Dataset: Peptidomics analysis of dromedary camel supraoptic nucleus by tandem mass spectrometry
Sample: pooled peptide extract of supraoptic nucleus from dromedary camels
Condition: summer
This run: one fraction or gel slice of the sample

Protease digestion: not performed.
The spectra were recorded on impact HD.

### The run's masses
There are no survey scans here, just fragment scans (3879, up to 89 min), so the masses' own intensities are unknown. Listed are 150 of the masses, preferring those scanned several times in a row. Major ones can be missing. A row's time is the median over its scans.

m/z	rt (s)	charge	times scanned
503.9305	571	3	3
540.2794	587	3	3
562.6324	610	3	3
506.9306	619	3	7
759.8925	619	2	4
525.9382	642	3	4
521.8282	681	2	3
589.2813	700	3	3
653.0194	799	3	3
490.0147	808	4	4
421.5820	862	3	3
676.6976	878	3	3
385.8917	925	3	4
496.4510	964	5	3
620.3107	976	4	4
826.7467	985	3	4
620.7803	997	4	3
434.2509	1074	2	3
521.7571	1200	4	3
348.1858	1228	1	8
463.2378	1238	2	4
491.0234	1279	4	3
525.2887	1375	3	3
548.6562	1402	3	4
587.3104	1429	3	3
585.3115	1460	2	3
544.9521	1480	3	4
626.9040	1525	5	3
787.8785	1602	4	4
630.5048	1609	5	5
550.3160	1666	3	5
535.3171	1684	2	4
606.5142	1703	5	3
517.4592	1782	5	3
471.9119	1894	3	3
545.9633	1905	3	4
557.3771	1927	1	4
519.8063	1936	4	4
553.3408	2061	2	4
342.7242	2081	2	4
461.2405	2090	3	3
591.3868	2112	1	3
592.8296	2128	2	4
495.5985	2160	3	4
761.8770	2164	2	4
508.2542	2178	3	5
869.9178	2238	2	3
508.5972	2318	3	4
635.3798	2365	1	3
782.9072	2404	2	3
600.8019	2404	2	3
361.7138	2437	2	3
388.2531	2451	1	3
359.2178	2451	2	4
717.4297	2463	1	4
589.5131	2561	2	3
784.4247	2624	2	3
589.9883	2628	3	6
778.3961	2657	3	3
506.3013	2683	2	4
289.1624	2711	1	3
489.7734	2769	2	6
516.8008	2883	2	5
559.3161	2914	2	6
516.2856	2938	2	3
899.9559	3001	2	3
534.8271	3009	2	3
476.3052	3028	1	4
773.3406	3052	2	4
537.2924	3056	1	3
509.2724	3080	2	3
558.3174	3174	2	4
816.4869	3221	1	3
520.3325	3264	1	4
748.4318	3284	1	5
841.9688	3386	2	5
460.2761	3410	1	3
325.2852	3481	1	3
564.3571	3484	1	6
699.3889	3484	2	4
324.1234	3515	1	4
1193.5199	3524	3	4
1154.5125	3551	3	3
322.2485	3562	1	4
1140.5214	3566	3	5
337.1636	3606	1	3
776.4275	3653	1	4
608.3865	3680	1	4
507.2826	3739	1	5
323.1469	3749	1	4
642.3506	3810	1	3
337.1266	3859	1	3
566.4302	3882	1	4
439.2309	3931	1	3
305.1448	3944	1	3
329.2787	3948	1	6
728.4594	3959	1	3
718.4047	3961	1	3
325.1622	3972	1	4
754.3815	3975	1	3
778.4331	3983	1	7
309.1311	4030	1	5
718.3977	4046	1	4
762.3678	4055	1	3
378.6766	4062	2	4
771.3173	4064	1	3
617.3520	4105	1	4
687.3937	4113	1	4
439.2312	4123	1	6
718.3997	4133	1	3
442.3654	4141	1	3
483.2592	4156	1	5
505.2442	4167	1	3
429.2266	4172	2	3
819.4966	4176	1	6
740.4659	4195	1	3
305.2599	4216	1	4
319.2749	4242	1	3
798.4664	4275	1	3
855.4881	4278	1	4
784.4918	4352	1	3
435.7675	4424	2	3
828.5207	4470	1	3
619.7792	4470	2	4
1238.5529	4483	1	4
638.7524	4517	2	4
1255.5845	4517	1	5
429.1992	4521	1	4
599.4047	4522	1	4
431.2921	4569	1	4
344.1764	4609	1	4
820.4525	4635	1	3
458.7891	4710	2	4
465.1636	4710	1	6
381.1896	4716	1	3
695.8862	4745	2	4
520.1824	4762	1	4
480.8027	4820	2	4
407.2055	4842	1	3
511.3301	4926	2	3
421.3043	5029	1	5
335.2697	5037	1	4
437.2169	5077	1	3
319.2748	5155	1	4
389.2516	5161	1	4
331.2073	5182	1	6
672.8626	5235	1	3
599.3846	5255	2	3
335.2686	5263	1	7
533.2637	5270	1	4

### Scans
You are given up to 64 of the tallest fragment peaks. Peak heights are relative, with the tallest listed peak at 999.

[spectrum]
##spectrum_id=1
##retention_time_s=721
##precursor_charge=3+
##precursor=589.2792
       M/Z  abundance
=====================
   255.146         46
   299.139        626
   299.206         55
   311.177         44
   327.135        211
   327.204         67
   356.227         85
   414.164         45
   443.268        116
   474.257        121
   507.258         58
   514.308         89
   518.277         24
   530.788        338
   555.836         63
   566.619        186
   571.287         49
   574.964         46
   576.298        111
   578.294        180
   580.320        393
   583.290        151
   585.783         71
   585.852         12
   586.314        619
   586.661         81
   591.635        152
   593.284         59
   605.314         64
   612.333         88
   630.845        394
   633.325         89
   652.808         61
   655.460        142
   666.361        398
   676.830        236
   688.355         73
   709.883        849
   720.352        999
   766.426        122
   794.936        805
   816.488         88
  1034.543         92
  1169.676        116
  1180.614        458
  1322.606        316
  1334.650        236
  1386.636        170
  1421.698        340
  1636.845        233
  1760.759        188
Interpreted peaks: 255.146: y2, 474.257: y9^2+, 1034.543: y10, 633.325: y13^2+, 676.830: y14^2+, 720.352: y15^2+, 327.135: b2, 414.164: b3, 1334.650: y14-H2O, 1421.698: y15-H2O, 299.139: a2
Call: YYSSGSSSPTHAKSAHV
Probability: 0.90
Alternatives: none in contention
Protein: Claudin-11 (Claudin-11, A0A5N4EK57)

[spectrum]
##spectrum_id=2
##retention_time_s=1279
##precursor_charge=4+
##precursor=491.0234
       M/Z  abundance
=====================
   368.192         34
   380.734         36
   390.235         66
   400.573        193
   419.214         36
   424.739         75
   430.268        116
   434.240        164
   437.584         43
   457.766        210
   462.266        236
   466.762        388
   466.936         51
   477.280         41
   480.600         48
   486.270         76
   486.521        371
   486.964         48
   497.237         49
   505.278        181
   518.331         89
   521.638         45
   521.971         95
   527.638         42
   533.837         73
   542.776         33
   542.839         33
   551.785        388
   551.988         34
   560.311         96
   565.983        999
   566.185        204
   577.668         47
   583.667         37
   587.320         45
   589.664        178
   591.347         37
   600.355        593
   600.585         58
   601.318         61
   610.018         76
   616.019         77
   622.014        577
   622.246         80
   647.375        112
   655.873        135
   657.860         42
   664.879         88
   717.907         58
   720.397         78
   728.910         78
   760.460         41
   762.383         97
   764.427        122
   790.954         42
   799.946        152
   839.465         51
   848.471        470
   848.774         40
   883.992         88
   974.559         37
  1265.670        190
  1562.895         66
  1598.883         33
Interpreted peaks: 390.235: y3, 518.331: y4, 647.375: y5, 760.460: y6, 380.734: y6^2+, 430.268: y7^2+, 974.559: y8, 600.355: y10^2+, 400.573: y10^3+, 664.879: y11^2+, 728.910: y12^2+, 486.270: y12^3+, 764.427: y13^2+, 1598.883: y14, 799.946: y14^2+, 848.471: y15^2+, 565.983: y15^3+, 424.739: y15^4+, 883.992: y16^2+, 589.664: y16^3+, 622.014: y17^3+, 466.762: y17^4+, 434.240: b5, 505.278: b6, 762.383: b8, 551.785: b11^2+, 601.318: b12^2+, 657.860: b13^2+, 610.018: b17^3+, 591.347: y10-H2O^2+, 655.873: y11-H2O^2+, 720.397: y12-NH3^2+, 839.465: y15-H2O^2+, 542.776: b11-H2O^2+, 477.280: a6, 486.521: parent-H2O^4+, 368.192: int(PAAQ), 497.237: int(PAAQE)
Call: PPAPAAQEPKDVLEKKKD
Probability: 0.99
Alternatives: none in contention
Protein: protein disulfide-isomerase (Cadr_000027570, A0A5N4CD92)

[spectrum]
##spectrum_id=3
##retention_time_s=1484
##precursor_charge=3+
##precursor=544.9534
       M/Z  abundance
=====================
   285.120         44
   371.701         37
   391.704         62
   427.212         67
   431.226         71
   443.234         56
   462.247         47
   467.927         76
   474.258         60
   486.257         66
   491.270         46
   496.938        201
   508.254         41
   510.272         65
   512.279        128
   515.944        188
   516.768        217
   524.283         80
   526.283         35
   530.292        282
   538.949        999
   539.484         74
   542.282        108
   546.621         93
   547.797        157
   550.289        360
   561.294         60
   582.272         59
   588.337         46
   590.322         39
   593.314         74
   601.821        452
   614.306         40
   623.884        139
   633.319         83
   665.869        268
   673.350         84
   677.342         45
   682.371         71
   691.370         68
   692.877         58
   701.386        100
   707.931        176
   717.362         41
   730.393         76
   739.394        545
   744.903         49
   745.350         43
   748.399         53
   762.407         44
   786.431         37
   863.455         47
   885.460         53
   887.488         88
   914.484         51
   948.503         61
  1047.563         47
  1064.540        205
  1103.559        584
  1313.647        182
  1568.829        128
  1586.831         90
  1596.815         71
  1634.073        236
Interpreted peaks: 614.306: y5, 885.460: y8, 443.234: y8^2+, 516.768: y9^2+, 1103.559: y10, 601.821: y11^2+, 665.869: y12^2+, 701.386: y13^2+, 467.927: y13^3+, 744.903: y14^2+, 496.938: y14^3+, 515.944: y15^3+, 431.226: b5, 530.292: b6, 748.399: b8, 510.272: b11^2+, 588.337: b12^2+, 682.371: b14^2+, 739.394: b15^2+, 508.254: y9-NH3^2+, 593.314: y11-NH3^2+, 692.877: y13-NH3^2+, 285.120: b4-H2O, 512.279: b6-H2O, 730.393: b8-H2O, 538.949: parent-H2O^3+
Call: SGSAKVAFSAIRSTNH
Probability: 0.99
Alternatives: none in contention
Protein: Cerebellin-1 (Cadr_000011412, A0A5N4DTQ2)

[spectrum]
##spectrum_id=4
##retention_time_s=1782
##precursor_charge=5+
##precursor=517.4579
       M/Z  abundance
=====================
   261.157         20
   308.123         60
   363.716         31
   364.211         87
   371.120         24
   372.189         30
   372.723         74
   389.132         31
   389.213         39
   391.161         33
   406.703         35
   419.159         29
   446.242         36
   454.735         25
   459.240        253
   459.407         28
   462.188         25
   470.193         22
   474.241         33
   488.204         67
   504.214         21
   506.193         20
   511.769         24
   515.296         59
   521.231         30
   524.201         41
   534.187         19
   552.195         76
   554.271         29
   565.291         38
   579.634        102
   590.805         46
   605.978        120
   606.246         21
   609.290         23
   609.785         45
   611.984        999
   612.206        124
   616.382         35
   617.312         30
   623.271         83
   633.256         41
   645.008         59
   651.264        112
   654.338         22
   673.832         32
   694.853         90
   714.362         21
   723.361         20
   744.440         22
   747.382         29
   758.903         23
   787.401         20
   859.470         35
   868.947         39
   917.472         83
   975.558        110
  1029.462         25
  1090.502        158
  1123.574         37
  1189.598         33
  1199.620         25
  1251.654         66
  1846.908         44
Interpreted peaks: 261.157: y3, 389.213: y4, 616.382: y6, 744.440: y7, 372.723: y7^2+, 859.470: y8, 511.769: y9^2+, 1123.574: y10, 590.805: y11^2+, 1251.654: y12, 694.853: y13^2+, 758.903: y14^2+, 868.947: y16^2+, 579.634: y16^3+, 917.472: y17^2+, 611.984: y17^3+, 645.008: y18^3+, 747.382: y21^3+, 488.204: b5, 651.264: b6, 372.189: y4-NH3, 364.211: y7-NH3^2+, 617.312: y12-H2O^2+, 470.193: b5-H2O, 633.256: b6-H2O, 623.271: a6, 308.123: int(SGY), 389.132: int(DESG), 446.242: int(PGYK), 654.338: int(PGYKHA)
Call: VDESGYVPGYKHAGTYDQKVQGGK
Probability: 0.99
Alternatives: none in contention
Protein: Tubulin polymerization-promoting protein (Cadr_000003860, A0A5N4EBN2)

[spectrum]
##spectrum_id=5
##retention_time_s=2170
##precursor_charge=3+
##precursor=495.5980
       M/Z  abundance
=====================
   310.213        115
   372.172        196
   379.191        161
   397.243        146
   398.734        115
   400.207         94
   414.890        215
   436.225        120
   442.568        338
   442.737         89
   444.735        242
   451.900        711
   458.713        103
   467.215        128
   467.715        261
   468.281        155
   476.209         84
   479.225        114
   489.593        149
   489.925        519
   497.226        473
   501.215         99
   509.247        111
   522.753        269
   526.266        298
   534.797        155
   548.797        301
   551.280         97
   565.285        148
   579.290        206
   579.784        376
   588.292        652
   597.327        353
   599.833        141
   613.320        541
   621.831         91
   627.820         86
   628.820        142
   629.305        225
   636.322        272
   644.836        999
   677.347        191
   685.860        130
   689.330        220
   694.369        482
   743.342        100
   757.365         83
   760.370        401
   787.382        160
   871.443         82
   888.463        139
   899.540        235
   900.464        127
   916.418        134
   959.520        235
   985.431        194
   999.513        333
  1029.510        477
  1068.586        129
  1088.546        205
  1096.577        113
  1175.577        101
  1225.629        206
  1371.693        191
Interpreted peaks: 526.266: y4, 689.330: y5, 760.370: y6, 888.463: y7, 444.735: y7^2+, 1088.546: y9, 1175.577: y10, 588.292: y10^2+, 644.836: y11^2+, 694.369: y12^2+, 310.213: b3, 397.243: b4, 468.281: b5, 597.327: b6, 398.734: b8^2+, 959.520: b9, 1096.577: b10, 548.797: b10^2+, 1225.629: b11, 613.320: b11^2+, 677.347: b12^2+, 743.342: y6-NH3, 871.443: y7-NH3, 436.225: y7-NH3^2+, 579.290: y10-H2O^2+, 579.784: y10-NH3^2+, 636.322: y11-NH3^2+, 685.860: y12-NH3^2+, 1068.586: a10, 489.593: parent-H2O^3+, 489.925: parent-NH3^3+, 372.172: int(AYH), 501.215: int(AYHE)
Call: PVISAEKAYHEQL
Probability: 0.98
Alternatives: none in contention
Protein: Tubulin alpha chain (Cadr_000028352, A0A5N4C9S6)

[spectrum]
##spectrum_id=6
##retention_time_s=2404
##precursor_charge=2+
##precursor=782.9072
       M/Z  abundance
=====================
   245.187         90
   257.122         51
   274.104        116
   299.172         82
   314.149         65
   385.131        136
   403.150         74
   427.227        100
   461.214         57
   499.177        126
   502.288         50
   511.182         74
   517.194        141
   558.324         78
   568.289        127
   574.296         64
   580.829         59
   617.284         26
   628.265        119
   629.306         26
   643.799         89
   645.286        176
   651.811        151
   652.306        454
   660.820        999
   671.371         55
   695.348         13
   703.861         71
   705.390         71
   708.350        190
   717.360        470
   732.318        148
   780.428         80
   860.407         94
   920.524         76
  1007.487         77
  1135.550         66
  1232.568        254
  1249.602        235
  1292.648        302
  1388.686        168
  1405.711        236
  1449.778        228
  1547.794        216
Interpreted peaks: 245.187: y2, 558.324: y6, 705.390: y7, 920.524: y9, 1449.778: y14, 274.104: b3, 403.150: b4, 517.194: b5, 645.286: b6, 732.318: b7, 860.407: b8, 1007.487: b9, 1135.550: b11, 568.289: b11^2+, 1249.602: b12, 660.820: b13^2+, 717.360: b14^2+, 385.131: b4-H2O, 499.177: b5-H2O, 628.265: b6-NH3, 1232.568: b12-NH3, 651.811: b13-H2O^2+, 652.306: b13-NH3^2+, 708.350: b14-H2O^2+, 617.284: a6, 257.122: int(ANA), 299.172: int(NAI), 314.149: int(GANA)
Call: DGTENKSKFGANAIL
Probability: 0.99
Alternatives: none in contention
Protein: Enolase (Cadr_000013178, A0A5N4DC45)

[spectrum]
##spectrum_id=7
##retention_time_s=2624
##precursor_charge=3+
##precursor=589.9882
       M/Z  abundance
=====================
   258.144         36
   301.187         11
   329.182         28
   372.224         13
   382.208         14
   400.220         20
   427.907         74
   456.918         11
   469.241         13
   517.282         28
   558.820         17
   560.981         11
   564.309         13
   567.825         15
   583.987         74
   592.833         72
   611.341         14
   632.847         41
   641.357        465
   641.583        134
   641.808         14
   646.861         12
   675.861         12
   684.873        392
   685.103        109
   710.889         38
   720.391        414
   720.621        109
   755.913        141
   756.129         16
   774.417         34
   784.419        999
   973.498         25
Interpreted peaks: 592.833: y11^2+, 641.357: y12^2+, 684.873: y13^2+, 720.391: y14^2+, 755.913: y15^2+, 784.419: y16^2+, 560.981: y17^3+, 258.144: b3, 329.182: b4, 400.220: b5, 632.847: y12-NH3^2+, 675.861: y13-H2O^2+, 382.208: b5-H2O, 469.241: b6-H2O, 301.187: a4, 372.224: a5, 583.987: parent-H2O^3+
Call: SLGAASPPLAEAGAPRRF
Probability: 0.90
Alternatives: none in contention
Protein: ProSAAS (ProSAAS, A0A5N4C195)

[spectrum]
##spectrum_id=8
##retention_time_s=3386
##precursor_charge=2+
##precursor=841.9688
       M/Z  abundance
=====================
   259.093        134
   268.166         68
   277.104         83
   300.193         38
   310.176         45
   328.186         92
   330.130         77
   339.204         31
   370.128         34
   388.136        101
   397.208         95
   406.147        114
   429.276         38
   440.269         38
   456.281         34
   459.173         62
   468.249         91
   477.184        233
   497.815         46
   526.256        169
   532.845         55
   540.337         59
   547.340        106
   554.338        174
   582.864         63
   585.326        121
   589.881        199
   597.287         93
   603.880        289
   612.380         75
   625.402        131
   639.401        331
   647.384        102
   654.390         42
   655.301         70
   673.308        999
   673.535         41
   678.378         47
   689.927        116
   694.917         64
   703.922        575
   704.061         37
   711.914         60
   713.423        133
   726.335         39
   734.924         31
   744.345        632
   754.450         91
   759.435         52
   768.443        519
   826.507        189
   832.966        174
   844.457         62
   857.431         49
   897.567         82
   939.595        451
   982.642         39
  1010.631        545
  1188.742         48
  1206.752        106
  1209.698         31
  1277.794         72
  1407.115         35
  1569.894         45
Interpreted peaks: 277.104: y2, 406.147: y3, 477.184: y4, 673.308: y6, 744.345: y7, 857.431: y8, 678.378: y12^2+, 734.924: y13^2+, 1569.894: y14, 328.186: b3, 456.281: b4, 585.326: b5, 713.423: b6, 826.507: b7, 939.595: b8, 1010.631: b9, 554.338: b10^2+, 1206.752: b11, 603.880: b11^2+, 1277.794: b12, 639.401: b12^2+, 703.922: b13^2+, 768.443: b14^2+, 259.093: y2-H2O, 388.136: y3-H2O, 459.173: y4-H2O, 655.301: y6-H2O, 726.335: y7-H2O, 310.176: b3-H2O, 1188.742: b11-H2O, 694.917: b13-H2O^2+, 759.435: b14-H2O^2+, 300.193: a3, 982.642: a9, 832.966: parent-H2O^2+, 268.166: int(APV), 330.130: int(AEE), 339.204: int(APVA), 397.208: int(PVAE), 526.256: int(PVAEE)
Call: [+42.0106]-ATLKEKLIAPVAEEE
Probability: 0.99
Alternatives: none in contention
Protein: L-lactate dehydrogenase (Cadr_000029168, A0A5N4C677)

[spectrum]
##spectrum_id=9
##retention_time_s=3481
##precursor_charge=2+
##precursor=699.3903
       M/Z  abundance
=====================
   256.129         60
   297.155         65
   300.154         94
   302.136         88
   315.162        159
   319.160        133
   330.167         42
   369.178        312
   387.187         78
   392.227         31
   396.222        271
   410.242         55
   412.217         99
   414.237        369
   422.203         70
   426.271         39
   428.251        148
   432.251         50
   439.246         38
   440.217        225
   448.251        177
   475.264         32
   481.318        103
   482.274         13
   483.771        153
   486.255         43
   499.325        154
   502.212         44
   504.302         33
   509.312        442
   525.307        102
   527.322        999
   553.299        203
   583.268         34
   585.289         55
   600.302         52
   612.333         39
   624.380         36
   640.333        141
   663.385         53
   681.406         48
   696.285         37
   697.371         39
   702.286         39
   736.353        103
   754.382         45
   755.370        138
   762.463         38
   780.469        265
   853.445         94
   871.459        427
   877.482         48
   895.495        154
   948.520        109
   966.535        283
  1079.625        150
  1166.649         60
Interpreted peaks: 319.160: y3, 432.251: y4, 871.459: y9, 414.237: b4, 527.322: b5, 624.380: b6, 681.406: b7, 780.469: b8, 895.495: b9, 448.251: b9^2+, 966.535: b10, 483.771: b10^2+, 1079.625: b11, 1166.649: b12, 302.136: y3-NH3, 486.255: y5-NH3, 600.302: y6-H2O, 853.445: y9-H2O, 297.155: b3-H2O, 396.222: b4-H2O, 509.312: b5-H2O, 663.385: b7-H2O, 762.463: b8-H2O, 877.482: b9-H2O, 439.246: b9-H2O^2+, 948.520: b10-H2O, 499.325: a5, 300.154: int(DAL), 369.178: int(PGVD), 387.187: int(DALS), 440.217: int(PGVDA), 553.299: int(PGVDAL)
Call: EGKVLPGVDALSNV
Probability: 0.99
Alternatives: none in contention
Protein: Phosphoglycerate kinase (Cadr_000003108, A0A5N4C286)

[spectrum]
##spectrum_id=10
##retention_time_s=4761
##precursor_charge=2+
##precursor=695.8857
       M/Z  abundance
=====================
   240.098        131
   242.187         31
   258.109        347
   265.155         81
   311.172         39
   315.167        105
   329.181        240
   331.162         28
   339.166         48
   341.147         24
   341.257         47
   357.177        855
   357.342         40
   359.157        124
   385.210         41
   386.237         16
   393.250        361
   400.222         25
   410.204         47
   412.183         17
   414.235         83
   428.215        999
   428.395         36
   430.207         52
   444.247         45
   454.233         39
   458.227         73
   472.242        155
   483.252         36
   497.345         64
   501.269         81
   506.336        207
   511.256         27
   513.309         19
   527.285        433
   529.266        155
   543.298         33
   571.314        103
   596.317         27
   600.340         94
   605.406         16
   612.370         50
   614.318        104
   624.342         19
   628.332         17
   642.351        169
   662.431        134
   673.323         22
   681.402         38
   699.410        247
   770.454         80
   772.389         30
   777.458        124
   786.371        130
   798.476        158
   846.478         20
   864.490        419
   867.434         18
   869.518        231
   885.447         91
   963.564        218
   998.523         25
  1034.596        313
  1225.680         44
Interpreted peaks: 265.155: y2, 393.250: y3, 506.336: y4, 605.406: y5, 662.431: y6, 777.458: y7, 864.490: y8, 963.564: y9, 1034.596: y10, 258.109: b3, 357.177: b4, 428.215: b5, 527.285: b6, 614.318: b7, 786.371: b9, 885.447: b10, 998.523: b11, 1225.680: b13, 846.478: y8-H2O, 240.098: b3-H2O, 339.166: b4-H2O, 410.204: b5-H2O, 596.317: b7-H2O, 867.434: b10-H2O, 329.181: a4, 400.222: a5, 242.187: int(IK), 315.167: int(SGVA), 341.257: int(VIK), 359.157: int(VSDG), 385.210: int(DGVI)
Call: [+42.0106]-ASGVAVSDGVIKVF
Probability: 0.99
Alternatives: none in contention
Protein: Cofilin-1 (Cofilin-1, A0A5N4BXP5)

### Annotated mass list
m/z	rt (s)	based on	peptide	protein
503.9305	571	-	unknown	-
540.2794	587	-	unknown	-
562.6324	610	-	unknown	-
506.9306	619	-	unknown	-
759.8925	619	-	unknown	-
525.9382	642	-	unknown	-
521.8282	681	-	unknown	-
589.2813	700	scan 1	YYSSGSSSPTHAKSAHV	Claudin-11
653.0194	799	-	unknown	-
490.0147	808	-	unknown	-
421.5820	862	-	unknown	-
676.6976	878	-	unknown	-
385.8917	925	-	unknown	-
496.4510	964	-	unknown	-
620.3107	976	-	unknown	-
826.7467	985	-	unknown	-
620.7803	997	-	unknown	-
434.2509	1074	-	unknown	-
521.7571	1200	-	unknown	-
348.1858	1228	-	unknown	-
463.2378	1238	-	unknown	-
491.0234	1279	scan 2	PPAPAAQEPKDVLEKKKD	protein disulfide-isomerase (A0A5N4CD92)
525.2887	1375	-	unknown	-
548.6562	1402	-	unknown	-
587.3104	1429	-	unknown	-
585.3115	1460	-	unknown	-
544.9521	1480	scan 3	SGSAKVAFSAIRSTNH	Cerebellin-1 (A0A5N4DTQ2)
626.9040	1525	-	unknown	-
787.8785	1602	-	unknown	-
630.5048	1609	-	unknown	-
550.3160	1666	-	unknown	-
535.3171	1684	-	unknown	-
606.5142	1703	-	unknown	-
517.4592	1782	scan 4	VDESGYVPGYKHAGTYDQKVQGGK	Tubulin polymerization-promoting protein (A0A5N4EBN2)
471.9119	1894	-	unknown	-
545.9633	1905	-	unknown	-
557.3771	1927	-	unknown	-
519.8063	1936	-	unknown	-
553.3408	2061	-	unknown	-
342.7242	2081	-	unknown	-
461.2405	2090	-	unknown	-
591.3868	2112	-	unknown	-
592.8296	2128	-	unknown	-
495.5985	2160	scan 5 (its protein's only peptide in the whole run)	PVISAEKAYHEQL	Tubulin alpha chain (A0A5N4C9S6) (rests on one peptide)
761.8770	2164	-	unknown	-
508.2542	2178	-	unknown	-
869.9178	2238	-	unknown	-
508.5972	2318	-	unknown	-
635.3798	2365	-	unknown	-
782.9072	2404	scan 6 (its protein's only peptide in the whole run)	DGTENKSKFGANAIL	Enolase (A0A5N4DC45) (rests on one peptide)
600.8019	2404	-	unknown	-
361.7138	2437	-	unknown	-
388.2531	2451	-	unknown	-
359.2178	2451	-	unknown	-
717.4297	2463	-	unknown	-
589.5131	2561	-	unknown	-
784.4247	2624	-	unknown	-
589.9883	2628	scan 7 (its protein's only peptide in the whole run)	SLGAASPPLAEAGAPRRF	ProSAAS (rests on one peptide)
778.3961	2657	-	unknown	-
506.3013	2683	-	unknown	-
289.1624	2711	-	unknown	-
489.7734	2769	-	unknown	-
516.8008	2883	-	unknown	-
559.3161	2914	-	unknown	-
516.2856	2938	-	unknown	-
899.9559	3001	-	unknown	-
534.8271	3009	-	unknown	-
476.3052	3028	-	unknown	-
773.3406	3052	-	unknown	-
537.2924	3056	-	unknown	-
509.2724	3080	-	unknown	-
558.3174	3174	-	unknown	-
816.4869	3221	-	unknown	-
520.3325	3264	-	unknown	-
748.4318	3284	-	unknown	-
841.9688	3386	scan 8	[+42.0106]-ATLKEKLIAPVAEEE	L-lactate dehydrogenase (A0A5N4C677)
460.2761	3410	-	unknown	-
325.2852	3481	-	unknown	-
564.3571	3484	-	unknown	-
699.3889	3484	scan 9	EGKVLPGVDALSNV	Phosphoglycerate kinase (A0A5N4C286)
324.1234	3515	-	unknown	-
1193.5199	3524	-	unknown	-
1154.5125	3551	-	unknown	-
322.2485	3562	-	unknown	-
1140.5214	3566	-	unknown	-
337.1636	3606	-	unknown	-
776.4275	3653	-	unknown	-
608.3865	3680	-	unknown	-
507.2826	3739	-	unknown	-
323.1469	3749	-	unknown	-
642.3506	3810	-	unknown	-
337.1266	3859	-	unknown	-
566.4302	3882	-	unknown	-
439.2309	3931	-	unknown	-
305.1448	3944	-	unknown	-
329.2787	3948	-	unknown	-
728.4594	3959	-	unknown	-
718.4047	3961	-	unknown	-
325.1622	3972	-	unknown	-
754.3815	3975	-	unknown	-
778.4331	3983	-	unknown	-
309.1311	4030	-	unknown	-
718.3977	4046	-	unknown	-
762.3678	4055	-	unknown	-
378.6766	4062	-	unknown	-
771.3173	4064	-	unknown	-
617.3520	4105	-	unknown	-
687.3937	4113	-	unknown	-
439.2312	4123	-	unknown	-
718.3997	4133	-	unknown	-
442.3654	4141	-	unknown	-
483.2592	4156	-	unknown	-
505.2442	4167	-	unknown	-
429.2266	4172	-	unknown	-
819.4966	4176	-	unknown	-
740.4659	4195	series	probably an ethoxylated polymer, in a series with steps of C2H4O	-
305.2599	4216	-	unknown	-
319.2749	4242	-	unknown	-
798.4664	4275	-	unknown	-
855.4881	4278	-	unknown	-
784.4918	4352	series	probably an ethoxylated polymer, in a series with steps of C2H4O	-
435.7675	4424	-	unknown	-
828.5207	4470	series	probably an ethoxylated polymer, in a series with steps of C2H4O	-
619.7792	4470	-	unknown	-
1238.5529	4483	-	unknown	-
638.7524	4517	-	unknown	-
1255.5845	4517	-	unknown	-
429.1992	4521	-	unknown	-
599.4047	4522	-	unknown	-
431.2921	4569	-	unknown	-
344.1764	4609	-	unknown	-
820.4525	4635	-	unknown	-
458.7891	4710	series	probably an ethoxylated polymer, in a series with steps of C2H4O	-
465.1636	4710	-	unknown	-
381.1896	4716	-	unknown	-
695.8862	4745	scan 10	[+42.0106]-ASGVAVSDGVIKVF	Cofilin-1
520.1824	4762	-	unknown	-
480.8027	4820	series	probably an ethoxylated polymer, in a series with steps of C2H4O	-
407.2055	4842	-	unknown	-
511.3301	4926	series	probably an ethoxylated polymer, in a series with steps of C2H4O	-
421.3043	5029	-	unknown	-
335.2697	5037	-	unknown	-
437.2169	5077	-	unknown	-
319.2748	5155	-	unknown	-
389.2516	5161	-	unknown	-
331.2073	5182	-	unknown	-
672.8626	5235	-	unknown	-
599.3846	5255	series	probably an ethoxylated polymer, in a series with steps of C2H4O	-
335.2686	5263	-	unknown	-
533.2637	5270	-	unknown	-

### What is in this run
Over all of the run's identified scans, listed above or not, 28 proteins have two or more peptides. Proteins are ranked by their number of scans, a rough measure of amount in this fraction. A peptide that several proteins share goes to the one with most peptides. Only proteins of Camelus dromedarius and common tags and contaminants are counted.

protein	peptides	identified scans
Tubulin polymerization-promoting protein (Cadr_000003860, A0A5N4EBN2)	5	16
Hemoglobin subunit alpha (HBA, P63106)	6	15
Myelin proteolipid protein (Cadr_000002872, A0A5N4C3B4)	7	12
Phosphoglycerate kinase (Cadr_000003108, A0A5N4C286)	6	11
protein disulfide-isomerase (Cadr_000027570, A0A5N4CD92)	3	11
L-lactate dehydrogenase (Cadr_000029168, A0A5N4C677)	4	10
Claudin-11 (Claudin-11, A0A5N4EK57)	2	9
Cerebellin-1 (Cadr_000011412, A0A5N4DTQ2)	3	7
Secretogranin-2 (Cadr_000007419, A0A5N4E709)	2	7
Cofilin-1 (Cofilin-1, A0A5N4BXP5)	3	6
Creatine kinase B-type (Cadr_000006514, A0A5N4E2R9)	2	6
Cathepsin D (Cadr_000030493, A0A5N4BY99)	2	6
Amino acid transporter heavy chain SLC3A2 (Cadr_000014313, A0A5N4DNW8)	3	5
Histone H4 (Cadr_000022263, A0A5N4CQI7)	3	5
Histone H2A (Cadr_000005098, A0A5N4ECK2)	3	5
Microtubule-associated protein 1B (Cadr_000004268, A0A5N4EDJ0)	2	5
Pyruvate kinase (Cadr_000026320, A0A5N4CF40)	2	5
Alpha-crystallin B chain (Cadr_000028992, A0A5N4C7R6)	2	5
aspartate transaminase (Cadr_000009415, A0A5N4DI83)	2	5
Microtubule-associated protein (Cadr_000019613, A0A5N4D0Z7)	2	4
Succinate-semialdehyde dehydrogenase (Cadr_000022331, A0A5N4CRV5)	2	4
Histone H4 (Cadr_000022244, A0A5N4CT25)	3	3
G protein-regulated inducer of neurite outgrowth 1 (Cadr_000025805, A0A5N4CLY9)	2	3
Glial fibrillary acidic protein (Cadr_000019499, A0A5N4D3W8)	2	3
CD99 antigen (Cadr_000003815, A0A5N4C0N2)	2	3
Large ribosomal subunit protein eL30 (Cadr_000022602, A0A5N4CG25)	2	3
Elongation factor 1-alpha 2 (Cadr_000020842, A0A5N4CTU9)	2	2
Peroxiredoxin-6 (Cadr_000024370, A0A5N4CNM0)	2	2